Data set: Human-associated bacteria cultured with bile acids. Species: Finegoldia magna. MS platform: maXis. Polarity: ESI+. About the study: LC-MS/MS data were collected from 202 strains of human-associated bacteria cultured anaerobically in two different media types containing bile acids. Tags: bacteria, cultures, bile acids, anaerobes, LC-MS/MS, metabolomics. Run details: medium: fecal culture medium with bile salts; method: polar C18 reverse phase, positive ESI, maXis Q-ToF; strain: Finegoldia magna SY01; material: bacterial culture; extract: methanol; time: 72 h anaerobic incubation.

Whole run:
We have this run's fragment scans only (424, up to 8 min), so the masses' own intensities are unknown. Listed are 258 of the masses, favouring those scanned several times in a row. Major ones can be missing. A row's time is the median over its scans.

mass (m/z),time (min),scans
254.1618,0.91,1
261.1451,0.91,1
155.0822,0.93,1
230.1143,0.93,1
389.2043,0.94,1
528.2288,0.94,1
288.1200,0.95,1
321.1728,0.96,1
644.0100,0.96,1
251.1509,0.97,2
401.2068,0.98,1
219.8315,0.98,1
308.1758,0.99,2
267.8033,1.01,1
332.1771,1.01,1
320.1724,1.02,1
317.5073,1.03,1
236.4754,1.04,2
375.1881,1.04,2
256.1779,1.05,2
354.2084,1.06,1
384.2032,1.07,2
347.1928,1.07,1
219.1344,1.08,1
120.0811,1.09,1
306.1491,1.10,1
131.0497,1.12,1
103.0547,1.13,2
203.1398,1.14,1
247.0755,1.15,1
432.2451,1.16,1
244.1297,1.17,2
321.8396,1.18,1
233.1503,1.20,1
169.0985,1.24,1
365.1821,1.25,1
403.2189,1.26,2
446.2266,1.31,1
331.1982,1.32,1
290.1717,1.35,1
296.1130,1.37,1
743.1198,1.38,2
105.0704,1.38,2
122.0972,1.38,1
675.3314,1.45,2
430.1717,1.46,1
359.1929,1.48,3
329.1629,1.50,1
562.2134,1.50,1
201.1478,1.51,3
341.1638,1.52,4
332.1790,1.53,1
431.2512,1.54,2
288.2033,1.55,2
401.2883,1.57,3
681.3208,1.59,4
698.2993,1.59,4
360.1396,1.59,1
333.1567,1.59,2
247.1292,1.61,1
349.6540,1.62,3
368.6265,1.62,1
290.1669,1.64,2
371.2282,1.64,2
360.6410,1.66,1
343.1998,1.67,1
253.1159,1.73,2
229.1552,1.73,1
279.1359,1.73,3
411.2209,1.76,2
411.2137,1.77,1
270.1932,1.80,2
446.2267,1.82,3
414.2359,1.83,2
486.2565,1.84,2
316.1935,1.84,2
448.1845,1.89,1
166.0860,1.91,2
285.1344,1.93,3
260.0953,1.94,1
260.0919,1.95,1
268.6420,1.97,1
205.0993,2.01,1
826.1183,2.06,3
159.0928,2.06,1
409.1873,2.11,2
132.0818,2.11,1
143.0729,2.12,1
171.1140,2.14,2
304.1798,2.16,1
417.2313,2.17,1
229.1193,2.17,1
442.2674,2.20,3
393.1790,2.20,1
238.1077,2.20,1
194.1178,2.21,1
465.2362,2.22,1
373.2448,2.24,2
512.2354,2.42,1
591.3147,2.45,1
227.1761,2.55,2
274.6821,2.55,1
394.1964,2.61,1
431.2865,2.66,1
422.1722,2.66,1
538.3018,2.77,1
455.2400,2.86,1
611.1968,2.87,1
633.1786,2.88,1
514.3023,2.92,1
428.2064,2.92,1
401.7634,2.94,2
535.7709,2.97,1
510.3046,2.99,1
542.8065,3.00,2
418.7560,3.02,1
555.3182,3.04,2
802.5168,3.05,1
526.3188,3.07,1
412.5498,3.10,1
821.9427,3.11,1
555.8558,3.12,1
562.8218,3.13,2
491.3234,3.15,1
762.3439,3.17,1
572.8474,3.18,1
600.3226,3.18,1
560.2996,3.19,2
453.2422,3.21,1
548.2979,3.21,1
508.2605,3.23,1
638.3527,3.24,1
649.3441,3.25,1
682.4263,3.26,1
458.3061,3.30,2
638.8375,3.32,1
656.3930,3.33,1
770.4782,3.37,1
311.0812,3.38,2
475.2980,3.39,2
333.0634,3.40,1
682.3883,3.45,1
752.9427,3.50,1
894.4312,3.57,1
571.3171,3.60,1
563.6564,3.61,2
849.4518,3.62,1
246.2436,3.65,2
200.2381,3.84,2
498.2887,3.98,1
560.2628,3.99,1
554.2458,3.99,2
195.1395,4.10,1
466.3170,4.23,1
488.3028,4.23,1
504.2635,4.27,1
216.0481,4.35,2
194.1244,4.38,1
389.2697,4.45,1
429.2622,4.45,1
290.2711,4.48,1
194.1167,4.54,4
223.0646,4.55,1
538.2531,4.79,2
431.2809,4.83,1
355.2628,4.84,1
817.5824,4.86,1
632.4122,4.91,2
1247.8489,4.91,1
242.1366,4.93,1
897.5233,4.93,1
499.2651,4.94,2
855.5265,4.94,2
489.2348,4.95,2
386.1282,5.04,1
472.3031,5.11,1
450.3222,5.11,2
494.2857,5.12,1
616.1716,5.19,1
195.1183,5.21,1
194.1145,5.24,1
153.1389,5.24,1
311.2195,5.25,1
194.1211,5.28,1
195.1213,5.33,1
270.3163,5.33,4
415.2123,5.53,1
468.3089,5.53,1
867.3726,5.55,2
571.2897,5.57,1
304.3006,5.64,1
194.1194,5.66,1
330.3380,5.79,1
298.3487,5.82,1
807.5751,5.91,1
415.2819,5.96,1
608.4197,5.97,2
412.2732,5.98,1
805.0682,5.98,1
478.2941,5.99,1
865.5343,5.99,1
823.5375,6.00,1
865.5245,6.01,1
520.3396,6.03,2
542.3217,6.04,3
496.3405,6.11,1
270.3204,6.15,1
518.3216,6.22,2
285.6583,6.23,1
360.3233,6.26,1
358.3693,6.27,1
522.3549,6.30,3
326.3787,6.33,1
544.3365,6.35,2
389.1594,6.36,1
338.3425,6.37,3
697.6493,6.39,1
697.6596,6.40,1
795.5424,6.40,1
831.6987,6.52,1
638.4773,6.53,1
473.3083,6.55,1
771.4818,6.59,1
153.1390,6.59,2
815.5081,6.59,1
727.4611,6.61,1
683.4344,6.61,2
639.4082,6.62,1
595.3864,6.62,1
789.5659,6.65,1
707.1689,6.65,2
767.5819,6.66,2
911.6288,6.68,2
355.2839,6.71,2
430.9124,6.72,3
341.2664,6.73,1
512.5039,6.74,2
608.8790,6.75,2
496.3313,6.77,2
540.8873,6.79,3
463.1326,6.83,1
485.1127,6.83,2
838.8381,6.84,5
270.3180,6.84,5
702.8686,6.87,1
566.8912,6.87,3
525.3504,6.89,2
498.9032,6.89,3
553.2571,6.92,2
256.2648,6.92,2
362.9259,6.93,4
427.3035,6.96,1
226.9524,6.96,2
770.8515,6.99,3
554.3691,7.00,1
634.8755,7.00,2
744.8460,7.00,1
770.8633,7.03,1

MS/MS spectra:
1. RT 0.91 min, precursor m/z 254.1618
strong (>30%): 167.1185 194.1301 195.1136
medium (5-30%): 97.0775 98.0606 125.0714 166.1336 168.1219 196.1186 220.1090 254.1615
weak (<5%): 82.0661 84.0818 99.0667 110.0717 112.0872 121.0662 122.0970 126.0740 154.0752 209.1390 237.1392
[M+H]+ of C11H19N5O2; a weak lead is Verpacamide A, NC(N)=NCCCC1NC(=O)C2CCCN2C1=O or something close to it. Class: Carboxylic acids and derivatives.
Peaks: 98.0606 = C5H8NO+ | 125.0714 = C6H9N2O+ | 166.1336 = C9H16N3+ (loss of C2H4N2O2) | 167.1185 = C9H15N2O+ (loss of C2H5N3O) | 195.1136 = C10H15N2O2+ (loss of CH5N3) | 254.1615 = C11H20N5O2+ precursor

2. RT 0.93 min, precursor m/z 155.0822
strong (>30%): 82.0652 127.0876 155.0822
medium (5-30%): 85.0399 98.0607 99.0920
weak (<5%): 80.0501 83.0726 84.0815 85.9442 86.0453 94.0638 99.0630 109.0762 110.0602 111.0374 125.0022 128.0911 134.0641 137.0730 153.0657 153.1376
[M+H]+ of C7H10N2O2; probably Cyclo-prolylglycine, O=C1NCC(=O)N2CCCC12 or a near isomer. Class: Carboxylic acids and derivatives.
Peaks: 82.0652 = C5H8N+ (loss of C2H3NO2) | 85.0399 = C3H5N2O+ (loss of C4H6O) | 98.0607 = C5H8NO+ (loss of C2H3NO) | 99.0920 = C5H11N2+ (loss of C2O2) | 110.0602 = C6H8NO+ (loss of CH3NO) | 155.0822 = C7H11N2O2+ precursor

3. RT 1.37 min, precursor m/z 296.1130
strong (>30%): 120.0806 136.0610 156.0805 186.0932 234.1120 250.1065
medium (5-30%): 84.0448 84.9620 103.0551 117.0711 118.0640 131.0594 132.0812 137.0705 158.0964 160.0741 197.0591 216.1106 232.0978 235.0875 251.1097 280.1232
[M+H]+ of C14H17NO6; a weak lead is 2-[[(1R)-1-carboxy-2-phenylethyl]amino]pentanedioic acid, O=C(O)CCC(NC(Cc1ccccc1)C(=O)O)C(=O)O or something close to it. Class: Carboxylic acids and derivatives.
Structure candidates for C14H17NO6 [M+H]+, most likely first: 2-[[(1R)-1-carboxy-2-phenylethyl]amino]pentanedioic acid, O=C(O)CCC(NC(Cc1ccccc1)C(=O)O)C(=O)O: 0.47 | O=C(O)CCC(C(=O)O)N1C(=O)C2C3CCC(C3)C2C1=O: 0.03 | something else: 0.50
Peaks: 84.0448 = C4H6NO+ | 103.0551 = C8H7+ | 120.0806 = C8H10N+ | 132.0812 = C9H10N+ | 136.0610 = C4H10NO4+ | 156.0805 = C11H10N+ | 158.0964 = C11H12N+ | 197.0591 = C13H9O2+ | 232.0978 = C13H14NO3+ (loss of CH2O2 + H2O) | 234.1120 = C13H16NO3+ (loss of CH2O3) | 250.1065 = C13H16NO4+ (loss of CH2O2)

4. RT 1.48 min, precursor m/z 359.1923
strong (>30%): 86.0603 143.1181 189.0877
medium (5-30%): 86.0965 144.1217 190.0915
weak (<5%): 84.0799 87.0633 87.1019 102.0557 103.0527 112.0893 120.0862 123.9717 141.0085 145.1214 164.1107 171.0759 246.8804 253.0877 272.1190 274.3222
Ion C15H27N4O6+, likely [M+H]+ of C15H26N4O6; structure open. Class: Carboxylic acids and derivatives.
Structure candidates for C15H26N4O6 [M+H]+, most likely first: CC(C)CC(NC(=O)CN)C(=O)N1CC(O)CC1C(=O)NCC(=O)O (in silico): 0.10 | CCC(C)C(NC(=O)CN)C(=O)N1CC(O)CC1C(=O)NCC(=O)O (in silico): 0.04 | something else: 0.86
Peaks: 86.0603 = C4H8NO+ | 86.0965 = C5H12N+ | 143.1181 = C7H15N2O+ | 189.0877 = C7H13N2O4+

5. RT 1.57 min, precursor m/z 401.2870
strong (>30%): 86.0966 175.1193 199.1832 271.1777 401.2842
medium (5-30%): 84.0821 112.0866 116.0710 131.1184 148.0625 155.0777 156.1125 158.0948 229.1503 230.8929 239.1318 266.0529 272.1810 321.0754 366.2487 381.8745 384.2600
Ion C18H37N6O4+, likely [M+H]+ of C18H36N6O4; structure open. Class: Polypeptides.
Structure candidates for C18H36N6O4 [M+H]+, most likely first: IIR, CCC(C)C(N)C(=O)NC(C(=O)NC(CCCN=C(N)N)C(=O)O)C(C)CC: 0.21 | leucylisoleucylarginine, CCC(C)C(NC(=O)C(N)CC(C)C)C(=O)NC(CCCN=C(N)N)C(=O)O: 0.17 | leucylleucylarginine, CC(C)CC(N)C(=O)NC(CC(C)C)C(=O)NC(CCCN=C(N)N)C(=O)O: 0.10 | isoleucylleucylarginine, CCC(C)C(N)C(=O)NC(CC(C)C)C(=O)NC(CCCN=C(N)N)C(=O)O: 0.05 | something else: 0.47
Peaks: 86.0966 = C5H12N+ | 112.0866 = C5H10N3+ | 116.0710 = C5H10NO2+ | 131.1184 = C6H15N2O+ | 148.0625 = C6H6N5+ | 156.1125 = C7H14N3O+ | 175.1193 = C6H15N4O2+ | 366.2487 = C18H32N5O3+ (loss of H2O + NH3) | 384.2600 = C18H34N5O4+ (loss of NH3) | 401.2842 = C18H37N6O4+ precursor

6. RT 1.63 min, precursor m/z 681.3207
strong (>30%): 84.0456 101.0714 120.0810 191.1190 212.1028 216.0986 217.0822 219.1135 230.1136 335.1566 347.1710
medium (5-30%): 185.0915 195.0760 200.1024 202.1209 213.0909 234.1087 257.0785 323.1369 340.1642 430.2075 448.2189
Ion C29H45N8O11+, likely [M+H]+ of C29H44N8O11; structure open. Class: Polypeptides.
Structure candidates for C29H44N8O11 [M+H]+, most likely first: CC(NC(=O)C(N)Cc1ccccc1)C(=O)NC(CCC(N)=O)C(=O)NC(C(=O)NC(CCC(N)=O)C(=O)NC(CO)C(=O)O)C(C)O (in silico): 0.19 | something else: 0.81
Peaks: 101.0714 = C4H9N2O+ | 120.0810 = C8H10N+ | 185.0915 = C8H13N2O3+ | 195.0760 = C9H11N2O3+ | 200.1024 = C8H14N3O3+ | 212.1028 = C9H14N3O3+ | 213.0909 = C14H13O2+ | 219.1135 = C12H15N2O2+ | 257.0785 = C11H9N6O2+

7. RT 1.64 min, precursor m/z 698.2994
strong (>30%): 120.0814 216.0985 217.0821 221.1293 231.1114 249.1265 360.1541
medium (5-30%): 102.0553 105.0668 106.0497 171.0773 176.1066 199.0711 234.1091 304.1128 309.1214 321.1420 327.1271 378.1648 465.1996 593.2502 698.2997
Ion C29H44N7O13+, likely [M+H]+ of C29H43N7O13; structure open. Class: Carboxylic acids and derivatives.
Structure candidates for C29H43N7O13 [M+H]+, most likely first: CC(O)C(NC(=O)C(N)Cc1ccccc1)C(=O)NC(CCC(=O)O)C(=O)NC(CO)C(=O)NC(CCC(N)=O)C(=O)NC(CO)C(=O)O (in silico): 0.17 | something else: 0.83
Peaks: 102.0553 = C4H8NO2+ | 105.0668 = C3H9N2O2+ | 106.0497 = C3H8NO3+ | 120.0814 = C8H10N+ | 171.0773 = C7H11N2O3+ | 176.1066 = C11H14NO+ | 199.0711 = C8H11N2O4+ | 221.1293 = C12H17N2O2+ | 249.1265 = C18H17O+ | 360.1541 = C18H22N3O5+ | 378.1648 = C18H24N3O6+ | 593.2502 = C23H39N5O13+• | 698.2997 = C29H44N7O13+ precursor

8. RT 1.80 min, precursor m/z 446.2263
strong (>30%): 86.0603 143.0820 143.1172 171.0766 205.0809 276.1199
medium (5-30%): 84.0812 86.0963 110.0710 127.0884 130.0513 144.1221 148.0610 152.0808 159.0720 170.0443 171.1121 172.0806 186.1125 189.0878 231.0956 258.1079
Ion C18H32N5O8+, likely [M+H]+ of C18H31N5O8; structure open. A better scan would help confirm this.
Peaks: 84.0812 = C5H10N+ | 86.0603 = C4H8NO+ | 86.0963 = C5H12N+ | 110.0710 = C5H8N3+ | 143.0820 = C6H11N2O2+ | 143.1172 = C7H15N2O+ | 152.0808 = C7H10N3O+ | 170.0443 = C7H8NO4+ | 171.0766 = C7H11N2O3+ | 171.1121 = C8H15N2O2+ | 186.1125 = C9H16NO3+ | 189.0878 = C7H13N2O4+ | 205.0809 = C7H13N2O5+ | 231.0956 = C7H13N5O4+• | 258.1079 = C10H16N3O5+ | 276.1199 = C10H18N3O6+

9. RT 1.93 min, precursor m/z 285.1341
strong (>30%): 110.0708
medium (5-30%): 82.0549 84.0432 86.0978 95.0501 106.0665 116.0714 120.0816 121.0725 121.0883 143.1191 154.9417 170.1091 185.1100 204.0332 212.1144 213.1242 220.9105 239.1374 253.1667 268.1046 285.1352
Ion C15H17N4O2+, likely [M+H]+ of C15H16N4O2; structure open. A better scan would help confirm this.
Structure candidates for C15H16N4O2 [M+H]+, most likely first: CYCLO(-HIS-PHE), O=C1NC(Cc2cnc[nH]2)C(=O)NC1Cc1ccccc1: 0.32 | something else: 0.68
Peaks: 95.0501 = C6H7O+ | 110.0708 = C5H8N3+ | 116.0714 = C5H10NO2+ | 120.0816 = C8H10N+ | 285.1352 = C15H17N4O2+ precursor

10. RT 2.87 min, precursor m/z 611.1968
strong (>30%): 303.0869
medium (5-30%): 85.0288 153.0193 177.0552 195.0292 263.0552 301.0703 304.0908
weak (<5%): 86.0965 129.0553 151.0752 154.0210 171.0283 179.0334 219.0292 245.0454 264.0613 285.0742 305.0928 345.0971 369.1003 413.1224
[M+H]+ of C28H34O15; a weak lead is Hesperidin, COc1ccc(C2CC(=O)c3c(O)cc(OC4OC(COC5OC(C)C(O)C(O)C5O)C(O)C(O)C4O)cc3O2)cc1O or something close to it. Class: Flavonoids.
Peaks: 85.0288 = C4H5O2+ | 129.0553 = C6H9O3+ | 177.0552 = C10H9O3+ | 179.0334 = C9H7O4+ | 195.0292 = C9H7O5+ | 263.0552 = C13H11O6+ | 301.0703 = C16H13O6+ | 303.0869 = C16H15O6+

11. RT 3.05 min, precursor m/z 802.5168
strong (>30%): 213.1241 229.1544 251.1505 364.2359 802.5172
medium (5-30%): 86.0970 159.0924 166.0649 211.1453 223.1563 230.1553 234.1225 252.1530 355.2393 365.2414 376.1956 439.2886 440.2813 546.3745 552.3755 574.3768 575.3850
[M+H]+ of C40H67N9O8; a weak lead is CC(C)CC(N)C(=O)NC(Cc1cnc[nH]1)C(=O)NC(CC(C)C)C(=O)N1CCCC1C(=O)NC(CC(C)C)C(=O)N1CCCC1C(=O)NC(CC(C)C)C(=O)O or something close to it.
Peaks: 86.0970 = C5H12N+ | 159.0924 = C10H11N2+ | 166.0649 = C12H8N+ | 211.1453 = C11H19N2O2+ | 213.1241 = C10H17N2O3+ | 229.1544 = C11H21N2O3+ | 251.1505 = C12H19N4O2+ | 439.2886 = C17H39N6O7+ | 802.5172 = C40H68N9O8+ precursor

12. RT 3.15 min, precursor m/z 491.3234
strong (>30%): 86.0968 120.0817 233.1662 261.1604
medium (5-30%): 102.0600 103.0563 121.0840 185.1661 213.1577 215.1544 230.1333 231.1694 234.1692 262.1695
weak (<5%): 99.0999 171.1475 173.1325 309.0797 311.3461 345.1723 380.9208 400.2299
[M+H]+ of C26H42N4O5; a weak lead is CCC(C)C(NC(=O)C(NC(=O)C(CC(C)C)NC(=O)C(N)Cc1ccccc1)C(C)C)C(=O)O or something close to it. Class: Polypeptides.
Structure candidates for C26H42N4O5 [M+H]+, most likely first: CCC(C)C(NC(=O)C(NC(=O)C(CC(C)C)NC(=O)C(N)Cc1ccccc1)C(C)C)C(=O)O: 0.13 | something else: 0.87
Peaks: 86.0968 = C5H12N+ | 120.0817 = C8H10N+ | 215.1544 = C14H19N2+ | 231.1694 = C11H23N2O3+ | 233.1662 = C14H21N2O+ | 261.1604 = C15H21N2O2+

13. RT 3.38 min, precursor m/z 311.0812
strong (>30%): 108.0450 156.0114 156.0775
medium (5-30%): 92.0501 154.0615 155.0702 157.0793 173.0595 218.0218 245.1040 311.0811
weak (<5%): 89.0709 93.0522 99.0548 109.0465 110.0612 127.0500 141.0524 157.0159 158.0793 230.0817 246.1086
Likely Sulfadimethoxine, COc1cc(NS(=O)(=O)c2ccc(N)cc2)nc(OC)n1 (C12H14N4O4S, [M+H]+). Class: Benzene and substituted derivatives.
Structure candidates for C12H14N4O4S [M+H]+, most likely first: Sulfadimethoxine, COc1cc(NS(=O)(=O)c2ccc(N)cc2)nc(OC)n1: 0.79 | sulphamoprine, COc1cc(OC)nc(NS(=O)(=O)c2ccc(N)cc2)n1: 0.09 | Sulfadoxine, COc1ncnc(NS(=O)(=O)c2ccc(N)cc2)c1OC: 0.05 | something else: 0.07
Peaks: 92.0501 = C6H6N+ (piece *c1ccc(N)cc1) | 108.0450 = C6H6NO+ | 127.0500 = C5H7N2O2+ | 154.0615 = C6H8N3O2+ (piece *Nc1cc(OC)nc(OC)n1) | 155.0702 = C8H11O3+ | 156.0114 = C6H6NO2S+ (piece *S(=O)(=O)c1ccc(N)cc1) | 156.0775 = C6H10N3O2+ (piece *Nc1cc(OC)nc(OC)n1) | 218.0218 = C6H8N3O4S+ (piece *S(=O)(=O)Nc1cc(OC)nc(OC)n1) | 245.1040 = C12H13N4O2+ (loss of H2O2S) | 311.0811 = C12H15N4O4S+ precursor

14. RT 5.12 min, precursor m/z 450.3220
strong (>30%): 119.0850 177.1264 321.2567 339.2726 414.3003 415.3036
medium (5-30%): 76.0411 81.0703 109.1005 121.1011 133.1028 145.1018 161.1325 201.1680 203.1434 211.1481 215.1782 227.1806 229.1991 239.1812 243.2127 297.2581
glycodeoxycholic acid, CC(CCC(=O)NCC(=O)O)C1CCC2C3CCC4CC(O)CCC4(C)C3CC(O)C12C or a close isomer (C26H43NO5, [M+H]+). Class: Steroids and steroid derivatives.
Structure candidates for C26H43NO5 [M+H]+, most likely first: glycodeoxycholic acid, CC(CCC(=O)NCC(=O)O)C1CCC2C3CCC4CC(O)CCC4(C)C3CC(O)C12C: 0.46 | Glycoursodeoxycholic acid, CC(CCC(=O)NCC(=O)O)C1CCC2C3C(O)CC4CC(O)CCC4(C)C3CCC12C: 0.11 | Glycohyodeoxycholic acid, CC(CCC(=O)NCC(=O)O)C1CCC2C3CC(O)C4CC(O)CCC4(C)C3CCC12C: 0.05 | something else: 0.38
Peaks: 81.0703 = C6H9+ | 109.1005 = C8H13+ | 119.0850 = C9H11+ | 121.1011 = C9H13+ | 145.1018 = C11H13+ | 161.1325 = C12H17+ | 177.1264 = C12H17O+ | 203.1434 = C14H19O+ | 211.1481 = C16H19+ | 215.1782 = C16H23+ | 227.1806 = C17H23+ | 297.2581 = C22H33+ | 321.2567 = C24H33+ | 414.3003 = C26H40NO3+ (loss of 2 H2O)

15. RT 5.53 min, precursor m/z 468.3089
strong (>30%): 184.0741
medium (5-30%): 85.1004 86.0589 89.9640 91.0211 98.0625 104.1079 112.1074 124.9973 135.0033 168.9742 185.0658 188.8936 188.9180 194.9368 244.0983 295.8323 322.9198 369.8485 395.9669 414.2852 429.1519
Level 3: LPC 14:0 | C22H46NO7P | [M+H]+.
Peaks: 85.1004 = C6H13+ | 104.1079 = C5H14NO+ | 184.0741 = C5H15NO4P+

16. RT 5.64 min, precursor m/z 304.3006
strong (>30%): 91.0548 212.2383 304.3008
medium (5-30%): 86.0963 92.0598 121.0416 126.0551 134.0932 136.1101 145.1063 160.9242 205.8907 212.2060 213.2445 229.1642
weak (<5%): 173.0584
[M]+ of C21H38N; probably Benzododecinium, CCCCCCCCCCCC[N+](C)(C)Cc1ccccc1 or a near isomer. Class: Benzene and substituted derivatives. A better scan would help confirm this.
Peaks: 86.0963 = C5H12N+ | 91.0548 = C7H7+ | 212.2383 = C14H30N+ (loss of C7H8) | 304.3008 = C21H38N+ precursor

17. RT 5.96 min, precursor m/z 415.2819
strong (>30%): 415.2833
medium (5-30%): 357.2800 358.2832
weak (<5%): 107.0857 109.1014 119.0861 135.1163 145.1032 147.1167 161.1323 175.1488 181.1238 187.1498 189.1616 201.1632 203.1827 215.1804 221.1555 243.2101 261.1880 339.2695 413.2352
[M+Na]+ of C24H40O4. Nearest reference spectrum ChenoDeoxyCholic acid, CC(CCC(=O)O)C1CCC2C3C(O)CC4CC(O)CCC4(C)C3CCC12C; the fit is partial, so an isomer is as likely. The isomer Deoxycholic acid (CC(CCC(=O)O)C1CCC2C3CCC4CC(O)CCC4(C)C3CC(O)C12C) fits about as well. (Lipids and lipid-like molecules / Steroids and steroid derivatives).
Peaks: 107.0857 = C8H11+ | 109.1014 = C8H13+ | 119.0861 = C9H11+ | 135.1163 = C10H15+ | 147.1167 = C11H15+ | 161.1323 = C12H17+ | 175.1488 = C13H19+ | 201.1632 = C15H21+ | 215.1804 = C16H23+ | 243.2101 = C18H27+ | 357.2800 = C24H37O2+ | 415.2833 = C24H40NaO4+ precursor

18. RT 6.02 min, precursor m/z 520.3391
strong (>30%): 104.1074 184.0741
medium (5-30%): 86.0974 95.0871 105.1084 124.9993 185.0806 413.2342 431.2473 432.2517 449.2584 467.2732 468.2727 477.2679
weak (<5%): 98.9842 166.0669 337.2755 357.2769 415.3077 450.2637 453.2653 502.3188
LPC 18:2, C26H50NO7P, [M+H]+; lysophosphatidylcholine by its class-specific fragments. Double-bond position and branching are not determined.
Peaks: 86.0974 = C5H12N+ | 98.9842 = H4O4P+ | 104.1074 = C5H14NO+ | 124.9993 = C2H6O4P+ | 184.0741 = C5H15NO4P+ | 185.0806 = C9H13O4+ | 337.2755 = C21H37O3+ | 432.2517 = C21H39NO6P+ (loss of C5H12O)

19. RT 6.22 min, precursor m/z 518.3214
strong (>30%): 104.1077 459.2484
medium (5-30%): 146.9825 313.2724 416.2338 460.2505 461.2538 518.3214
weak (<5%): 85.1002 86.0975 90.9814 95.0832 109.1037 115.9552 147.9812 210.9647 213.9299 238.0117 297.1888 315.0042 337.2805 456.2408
C24H50NO7P, [M+Na]+: LPC 16:0 or an isomer (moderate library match). Branching and the place of the chain on the backbone are not determined. Compound class: lysophosphatidylcholine.
Peaks: 104.1077 = C5H14NO+ | 146.9825 = C2H5NaO4P+ | 313.2724 = C19H37O3+ | 459.2484 = C21H41NaO7P+ (loss of C3H9N) | 518.3214 = C24H50NNaO7P+ precursor

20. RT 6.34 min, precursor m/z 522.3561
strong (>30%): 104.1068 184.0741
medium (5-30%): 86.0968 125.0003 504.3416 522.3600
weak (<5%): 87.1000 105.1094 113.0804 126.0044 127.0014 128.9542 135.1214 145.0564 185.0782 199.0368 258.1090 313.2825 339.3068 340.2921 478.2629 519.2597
LPC 18:1, C26H52NO7P, [M+H]+; lysophosphatidylcholine by its class-specific fragments. Double-bond position and branching are not determined.
Peaks: 86.0968 = C5H12N+ | 104.1068 = C5H14NO+ | 125.0003 = C2H6O4P+ | 184.0741 = C5H15NO4P+ | 522.3600 = C26H53NO7P+ precursor

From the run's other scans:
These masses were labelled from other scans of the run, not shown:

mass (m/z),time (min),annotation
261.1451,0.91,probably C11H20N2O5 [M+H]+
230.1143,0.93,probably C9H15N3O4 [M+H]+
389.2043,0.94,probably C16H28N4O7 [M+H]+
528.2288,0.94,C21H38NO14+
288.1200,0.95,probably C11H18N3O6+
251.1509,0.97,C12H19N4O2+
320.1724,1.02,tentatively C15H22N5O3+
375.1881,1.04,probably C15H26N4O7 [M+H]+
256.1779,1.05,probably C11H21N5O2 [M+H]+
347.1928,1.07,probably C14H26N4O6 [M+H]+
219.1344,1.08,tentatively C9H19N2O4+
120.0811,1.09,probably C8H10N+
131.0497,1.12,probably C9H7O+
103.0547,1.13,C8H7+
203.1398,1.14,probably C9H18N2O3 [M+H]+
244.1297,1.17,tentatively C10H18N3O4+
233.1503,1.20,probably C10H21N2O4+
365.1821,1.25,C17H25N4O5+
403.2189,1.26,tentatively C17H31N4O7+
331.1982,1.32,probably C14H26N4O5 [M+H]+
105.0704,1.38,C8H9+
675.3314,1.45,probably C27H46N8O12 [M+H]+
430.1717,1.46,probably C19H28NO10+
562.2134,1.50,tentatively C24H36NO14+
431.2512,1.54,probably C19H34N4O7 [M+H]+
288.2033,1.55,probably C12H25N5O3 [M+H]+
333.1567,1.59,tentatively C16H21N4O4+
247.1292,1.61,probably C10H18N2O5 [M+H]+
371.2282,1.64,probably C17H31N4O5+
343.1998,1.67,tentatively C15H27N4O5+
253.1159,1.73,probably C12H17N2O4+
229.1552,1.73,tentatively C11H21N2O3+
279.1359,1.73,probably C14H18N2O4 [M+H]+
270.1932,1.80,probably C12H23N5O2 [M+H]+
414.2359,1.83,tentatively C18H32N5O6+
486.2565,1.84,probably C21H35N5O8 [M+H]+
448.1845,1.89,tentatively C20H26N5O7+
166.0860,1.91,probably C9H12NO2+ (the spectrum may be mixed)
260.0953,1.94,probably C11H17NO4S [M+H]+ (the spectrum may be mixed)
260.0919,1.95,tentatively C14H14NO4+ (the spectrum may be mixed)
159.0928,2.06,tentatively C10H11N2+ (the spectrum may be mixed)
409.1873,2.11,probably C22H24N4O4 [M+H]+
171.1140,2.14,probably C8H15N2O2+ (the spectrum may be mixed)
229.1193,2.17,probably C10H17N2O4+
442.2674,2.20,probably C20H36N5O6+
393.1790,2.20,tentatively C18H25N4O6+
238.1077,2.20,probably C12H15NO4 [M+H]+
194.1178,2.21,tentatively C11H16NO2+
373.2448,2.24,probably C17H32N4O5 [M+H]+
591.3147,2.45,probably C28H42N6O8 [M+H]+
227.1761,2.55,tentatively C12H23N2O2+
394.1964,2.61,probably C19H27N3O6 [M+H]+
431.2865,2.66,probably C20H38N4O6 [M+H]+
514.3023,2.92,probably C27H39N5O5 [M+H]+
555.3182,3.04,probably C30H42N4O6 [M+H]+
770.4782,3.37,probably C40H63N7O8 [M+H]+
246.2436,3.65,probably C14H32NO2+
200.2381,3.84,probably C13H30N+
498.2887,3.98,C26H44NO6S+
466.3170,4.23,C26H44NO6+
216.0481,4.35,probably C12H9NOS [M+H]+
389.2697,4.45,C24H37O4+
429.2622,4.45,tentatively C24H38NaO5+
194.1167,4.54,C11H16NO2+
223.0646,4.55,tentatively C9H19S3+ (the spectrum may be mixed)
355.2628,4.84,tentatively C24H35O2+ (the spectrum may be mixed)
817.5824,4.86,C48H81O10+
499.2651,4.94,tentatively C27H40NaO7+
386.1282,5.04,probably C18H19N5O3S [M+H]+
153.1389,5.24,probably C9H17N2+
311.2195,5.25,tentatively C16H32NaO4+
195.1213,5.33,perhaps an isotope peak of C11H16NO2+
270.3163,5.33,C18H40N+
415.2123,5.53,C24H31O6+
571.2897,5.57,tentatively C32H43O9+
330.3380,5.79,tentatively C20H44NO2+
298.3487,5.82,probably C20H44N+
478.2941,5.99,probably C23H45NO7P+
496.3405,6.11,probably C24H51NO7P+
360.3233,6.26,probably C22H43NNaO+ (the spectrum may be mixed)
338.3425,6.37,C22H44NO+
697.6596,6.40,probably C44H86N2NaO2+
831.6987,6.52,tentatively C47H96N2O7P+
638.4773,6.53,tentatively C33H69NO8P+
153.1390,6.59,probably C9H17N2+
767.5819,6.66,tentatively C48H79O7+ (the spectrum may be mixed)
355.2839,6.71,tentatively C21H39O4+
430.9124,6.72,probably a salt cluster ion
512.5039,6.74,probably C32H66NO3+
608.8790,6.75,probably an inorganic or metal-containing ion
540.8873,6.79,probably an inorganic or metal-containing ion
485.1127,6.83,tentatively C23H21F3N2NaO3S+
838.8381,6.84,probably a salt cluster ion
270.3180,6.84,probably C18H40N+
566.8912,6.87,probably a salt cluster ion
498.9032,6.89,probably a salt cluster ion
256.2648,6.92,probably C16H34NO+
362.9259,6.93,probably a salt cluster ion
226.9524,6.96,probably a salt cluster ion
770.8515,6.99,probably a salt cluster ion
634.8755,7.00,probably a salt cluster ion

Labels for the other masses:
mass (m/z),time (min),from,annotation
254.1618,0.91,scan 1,"tentatively Verpacamide A or an isomer, C11H19N5O2 [M+H]+"
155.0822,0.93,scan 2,"likely Cyclo-prolylglycine or an isomer, C7H10N2O2 [M+H]+"
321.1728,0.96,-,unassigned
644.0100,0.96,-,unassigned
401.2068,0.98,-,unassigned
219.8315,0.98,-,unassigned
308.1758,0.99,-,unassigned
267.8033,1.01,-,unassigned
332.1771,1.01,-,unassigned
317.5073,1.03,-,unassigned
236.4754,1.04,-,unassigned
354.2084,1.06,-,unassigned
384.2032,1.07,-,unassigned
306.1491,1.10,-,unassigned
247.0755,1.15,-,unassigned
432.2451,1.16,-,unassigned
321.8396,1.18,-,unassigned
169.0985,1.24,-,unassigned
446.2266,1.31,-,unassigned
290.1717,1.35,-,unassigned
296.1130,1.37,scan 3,"tentatively 2-[[(1R)-1-carboxy-2-phenylethyl]amino]pentanedioic acid or an isomer, C14H17NO6 [M+H]+"
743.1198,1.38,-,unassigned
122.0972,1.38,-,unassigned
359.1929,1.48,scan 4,probably C15H26N4O6 [M+H]+
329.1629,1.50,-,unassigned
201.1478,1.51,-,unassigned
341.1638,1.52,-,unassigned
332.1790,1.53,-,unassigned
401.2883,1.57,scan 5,probably C18H36N6O4 [M+H]+
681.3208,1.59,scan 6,probably C29H44N8O11 [M+H]+
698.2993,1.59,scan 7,probably C29H43N7O13 [M+H]+
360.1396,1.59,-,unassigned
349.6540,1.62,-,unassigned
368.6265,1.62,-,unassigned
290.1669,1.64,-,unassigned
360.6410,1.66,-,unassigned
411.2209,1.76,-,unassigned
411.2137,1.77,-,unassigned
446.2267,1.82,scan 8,probably C18H31N5O8 [M+H]+
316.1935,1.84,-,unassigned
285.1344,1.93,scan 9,probably C15H16N4O2 [M+H]+
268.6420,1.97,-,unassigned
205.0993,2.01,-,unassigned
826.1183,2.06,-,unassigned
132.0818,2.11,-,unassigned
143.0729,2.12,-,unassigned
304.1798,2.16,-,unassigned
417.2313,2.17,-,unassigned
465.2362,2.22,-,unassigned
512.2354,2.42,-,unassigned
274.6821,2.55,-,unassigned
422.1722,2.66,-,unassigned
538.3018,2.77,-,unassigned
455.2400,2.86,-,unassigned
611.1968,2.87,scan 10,"tentatively Hesperidin or an isomer, C28H34O15 [M+H]+"
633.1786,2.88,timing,probably [M+Na]+ of the molecule that gives 611.1968 (tentatively Hesperidin or an isomer)
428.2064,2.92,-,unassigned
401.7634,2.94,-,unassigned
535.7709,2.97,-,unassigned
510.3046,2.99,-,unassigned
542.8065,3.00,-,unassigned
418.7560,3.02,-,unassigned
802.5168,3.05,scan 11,"tentatively CC(C)CC(N)C(=O)NC(Cc1cnc[nH]1)C(=O)NC(CC(C)C)C(=O)N1CCCC1C(=O)NC(CC(C)C)C(=O)N1CCCC1C(=O)NC(CC(C)C)C(=O)O or an isomer, C40H67N9O8 [M+H]+"
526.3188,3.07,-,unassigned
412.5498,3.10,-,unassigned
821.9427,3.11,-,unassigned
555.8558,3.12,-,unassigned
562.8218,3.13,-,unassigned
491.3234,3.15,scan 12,"tentatively CCC(C)C(NC(=O)C(NC(=O)C(CC(C)C)NC(=O)C(N)Cc1ccccc1)C(C)C)C(=O)O or an isomer, C26H42N4O5 [M+H]+"
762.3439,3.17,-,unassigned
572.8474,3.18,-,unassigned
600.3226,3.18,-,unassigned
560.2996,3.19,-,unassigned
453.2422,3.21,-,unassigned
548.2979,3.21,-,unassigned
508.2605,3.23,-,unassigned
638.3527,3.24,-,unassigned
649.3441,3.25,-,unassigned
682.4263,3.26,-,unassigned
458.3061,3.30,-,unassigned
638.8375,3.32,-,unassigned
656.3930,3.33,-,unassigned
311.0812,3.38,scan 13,"likely Sulfadimethoxine, C12H14N4O4S [M+H]+, often an added standard"
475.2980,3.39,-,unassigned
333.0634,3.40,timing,"probably [M+Na]+ of the molecule that gives 311.0812 (likely Sulfadimethoxine), often an added standard"
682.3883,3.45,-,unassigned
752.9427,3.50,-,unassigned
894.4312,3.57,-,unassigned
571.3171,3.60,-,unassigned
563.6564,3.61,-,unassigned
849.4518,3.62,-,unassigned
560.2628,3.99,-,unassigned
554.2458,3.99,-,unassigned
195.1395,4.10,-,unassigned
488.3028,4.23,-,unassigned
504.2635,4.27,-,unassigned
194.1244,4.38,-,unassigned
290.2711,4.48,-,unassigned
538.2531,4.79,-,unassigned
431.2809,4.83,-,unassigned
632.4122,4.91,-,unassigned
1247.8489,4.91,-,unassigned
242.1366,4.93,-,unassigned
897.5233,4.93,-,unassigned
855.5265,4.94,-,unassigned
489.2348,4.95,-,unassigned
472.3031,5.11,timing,probably [M+Na]+ of the molecule that gives 450.3222 (glycodeoxycholic acid or an isomer)
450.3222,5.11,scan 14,"glycodeoxycholic acid or an isomer, C26H43NO5 [M+H]+"
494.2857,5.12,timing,probably [M+2Na-H]+ of the molecule that gives 450.3222 (glycodeoxycholic acid or an isomer)
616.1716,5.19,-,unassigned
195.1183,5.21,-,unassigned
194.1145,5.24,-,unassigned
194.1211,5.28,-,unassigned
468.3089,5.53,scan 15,"LPC 14:0, C22H46NO7P [M+H]+"
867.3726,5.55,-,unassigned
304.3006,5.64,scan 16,"likely Benzododecinium or an isomer, C21H38N [M]+, usually a lab contaminant"
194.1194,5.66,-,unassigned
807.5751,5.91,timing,probably [2M+Na]+ of the molecule that gives 415.2819 (tentatively ChenoDeoxyCholic acid or an isomer)
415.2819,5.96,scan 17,"tentatively ChenoDeoxyCholic acid or an isomer, C24H40O4 [M+Na]+"
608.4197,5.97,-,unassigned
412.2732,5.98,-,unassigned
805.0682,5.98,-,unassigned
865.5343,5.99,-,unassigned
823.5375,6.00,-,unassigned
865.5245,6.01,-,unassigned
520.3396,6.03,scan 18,"LPC 18:2, C26H50NO7P [M+H]+"
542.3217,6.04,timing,probably [M+Na]+ of the molecule that gives 520.3396 (LPC 18:2)
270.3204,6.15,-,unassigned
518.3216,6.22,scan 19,"tentatively LPC 16:0 or an isomer, C24H50NO7P [M+Na]+"
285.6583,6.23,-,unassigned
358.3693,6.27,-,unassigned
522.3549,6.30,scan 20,"LPC 18:1, C26H52NO7P [M+H]+"
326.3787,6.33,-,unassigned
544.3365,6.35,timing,probably [M+Na]+ of the molecule that gives 522.3549 (LPC 18:1)
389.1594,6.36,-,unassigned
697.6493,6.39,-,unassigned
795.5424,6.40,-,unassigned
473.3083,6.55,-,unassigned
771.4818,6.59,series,"probably a PEG-type polymer or detergent, in a series 44.026 Da apart in neutral mass"
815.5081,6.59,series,"probably a PEG-type polymer or detergent, in a series 44.026 Da apart in neutral mass"
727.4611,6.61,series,"probably a PEG-type polymer or detergent, in a series 44.026 Da apart in neutral mass"
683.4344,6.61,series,"probably a PEG-type polymer or detergent, in a series 44.026 Da apart in neutral mass"
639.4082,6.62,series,"probably a PEG-type polymer or detergent, in a series 44.026 Da apart in neutral mass"
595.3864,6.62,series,"probably a PEG-type polymer or detergent, in a series 44.026 Da apart in neutral mass"
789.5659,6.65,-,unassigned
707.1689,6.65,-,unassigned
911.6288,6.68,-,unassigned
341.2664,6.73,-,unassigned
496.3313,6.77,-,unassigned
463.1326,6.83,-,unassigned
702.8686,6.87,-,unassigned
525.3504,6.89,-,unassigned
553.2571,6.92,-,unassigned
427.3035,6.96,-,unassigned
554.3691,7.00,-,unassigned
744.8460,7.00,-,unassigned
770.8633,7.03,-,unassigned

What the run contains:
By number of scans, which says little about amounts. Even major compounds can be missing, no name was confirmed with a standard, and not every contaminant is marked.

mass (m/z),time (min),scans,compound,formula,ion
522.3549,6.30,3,LPC 18:1,C26H52NO7P,[M+H]+
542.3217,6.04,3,LPC 18:2,C26H50NO7P,probably [M+Na]+
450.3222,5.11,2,glycodeoxycholic acid or an isomer,C26H43NO5,[M+H]+
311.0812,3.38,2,"likely Sulfadimethoxine, often an added standard",C12H14N4O4S,[M+H]+
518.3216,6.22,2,tentatively LPC 16:0 or an isomer,C24H50NO7P,[M+Na]+
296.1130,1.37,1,tentatively 2-[[(1R)-1-carboxy-2-phenylethyl]amino]pentanedioic acid or an isomer,C14H17NO6,[M+H]+
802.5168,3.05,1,tentatively CC(C)CC(N)C(=O)NC(Cc1cnc[nH]1)C(=O)NC(CC(C)C)C(=O)N1CCCC1C(=O)NC(CC(C)C)C(=O)N1CCCC1C(=O)NC(CC(C)C)C(=O)O or an isomer,C40H67N9O8,[M+H]+
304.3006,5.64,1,"likely Benzododecinium or an isomer, usually a lab contaminant",C21H38N,[M]+
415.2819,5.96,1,tentatively ChenoDeoxyCholic acid or an isomer,C24H40O4,[M+Na]+
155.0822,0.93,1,likely Cyclo-prolylglycine or an isomer,C7H10N2O2,[M+H]+
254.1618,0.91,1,tentatively Verpacamide A or an isomer,C11H19N5O2,[M+H]+
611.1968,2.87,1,tentatively Hesperidin or an isomer,C28H34O15,[M+H]+
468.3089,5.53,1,LPC 14:0,C22H46NO7P,[M+H]+
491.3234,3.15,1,tentatively CCC(C)C(NC(=O)C(NC(=O)C(CC(C)C)NC(=O)C(N)Cc1ccccc1)C(C)C)C(=O)O or an isomer,C26H42N4O5,[M+H]+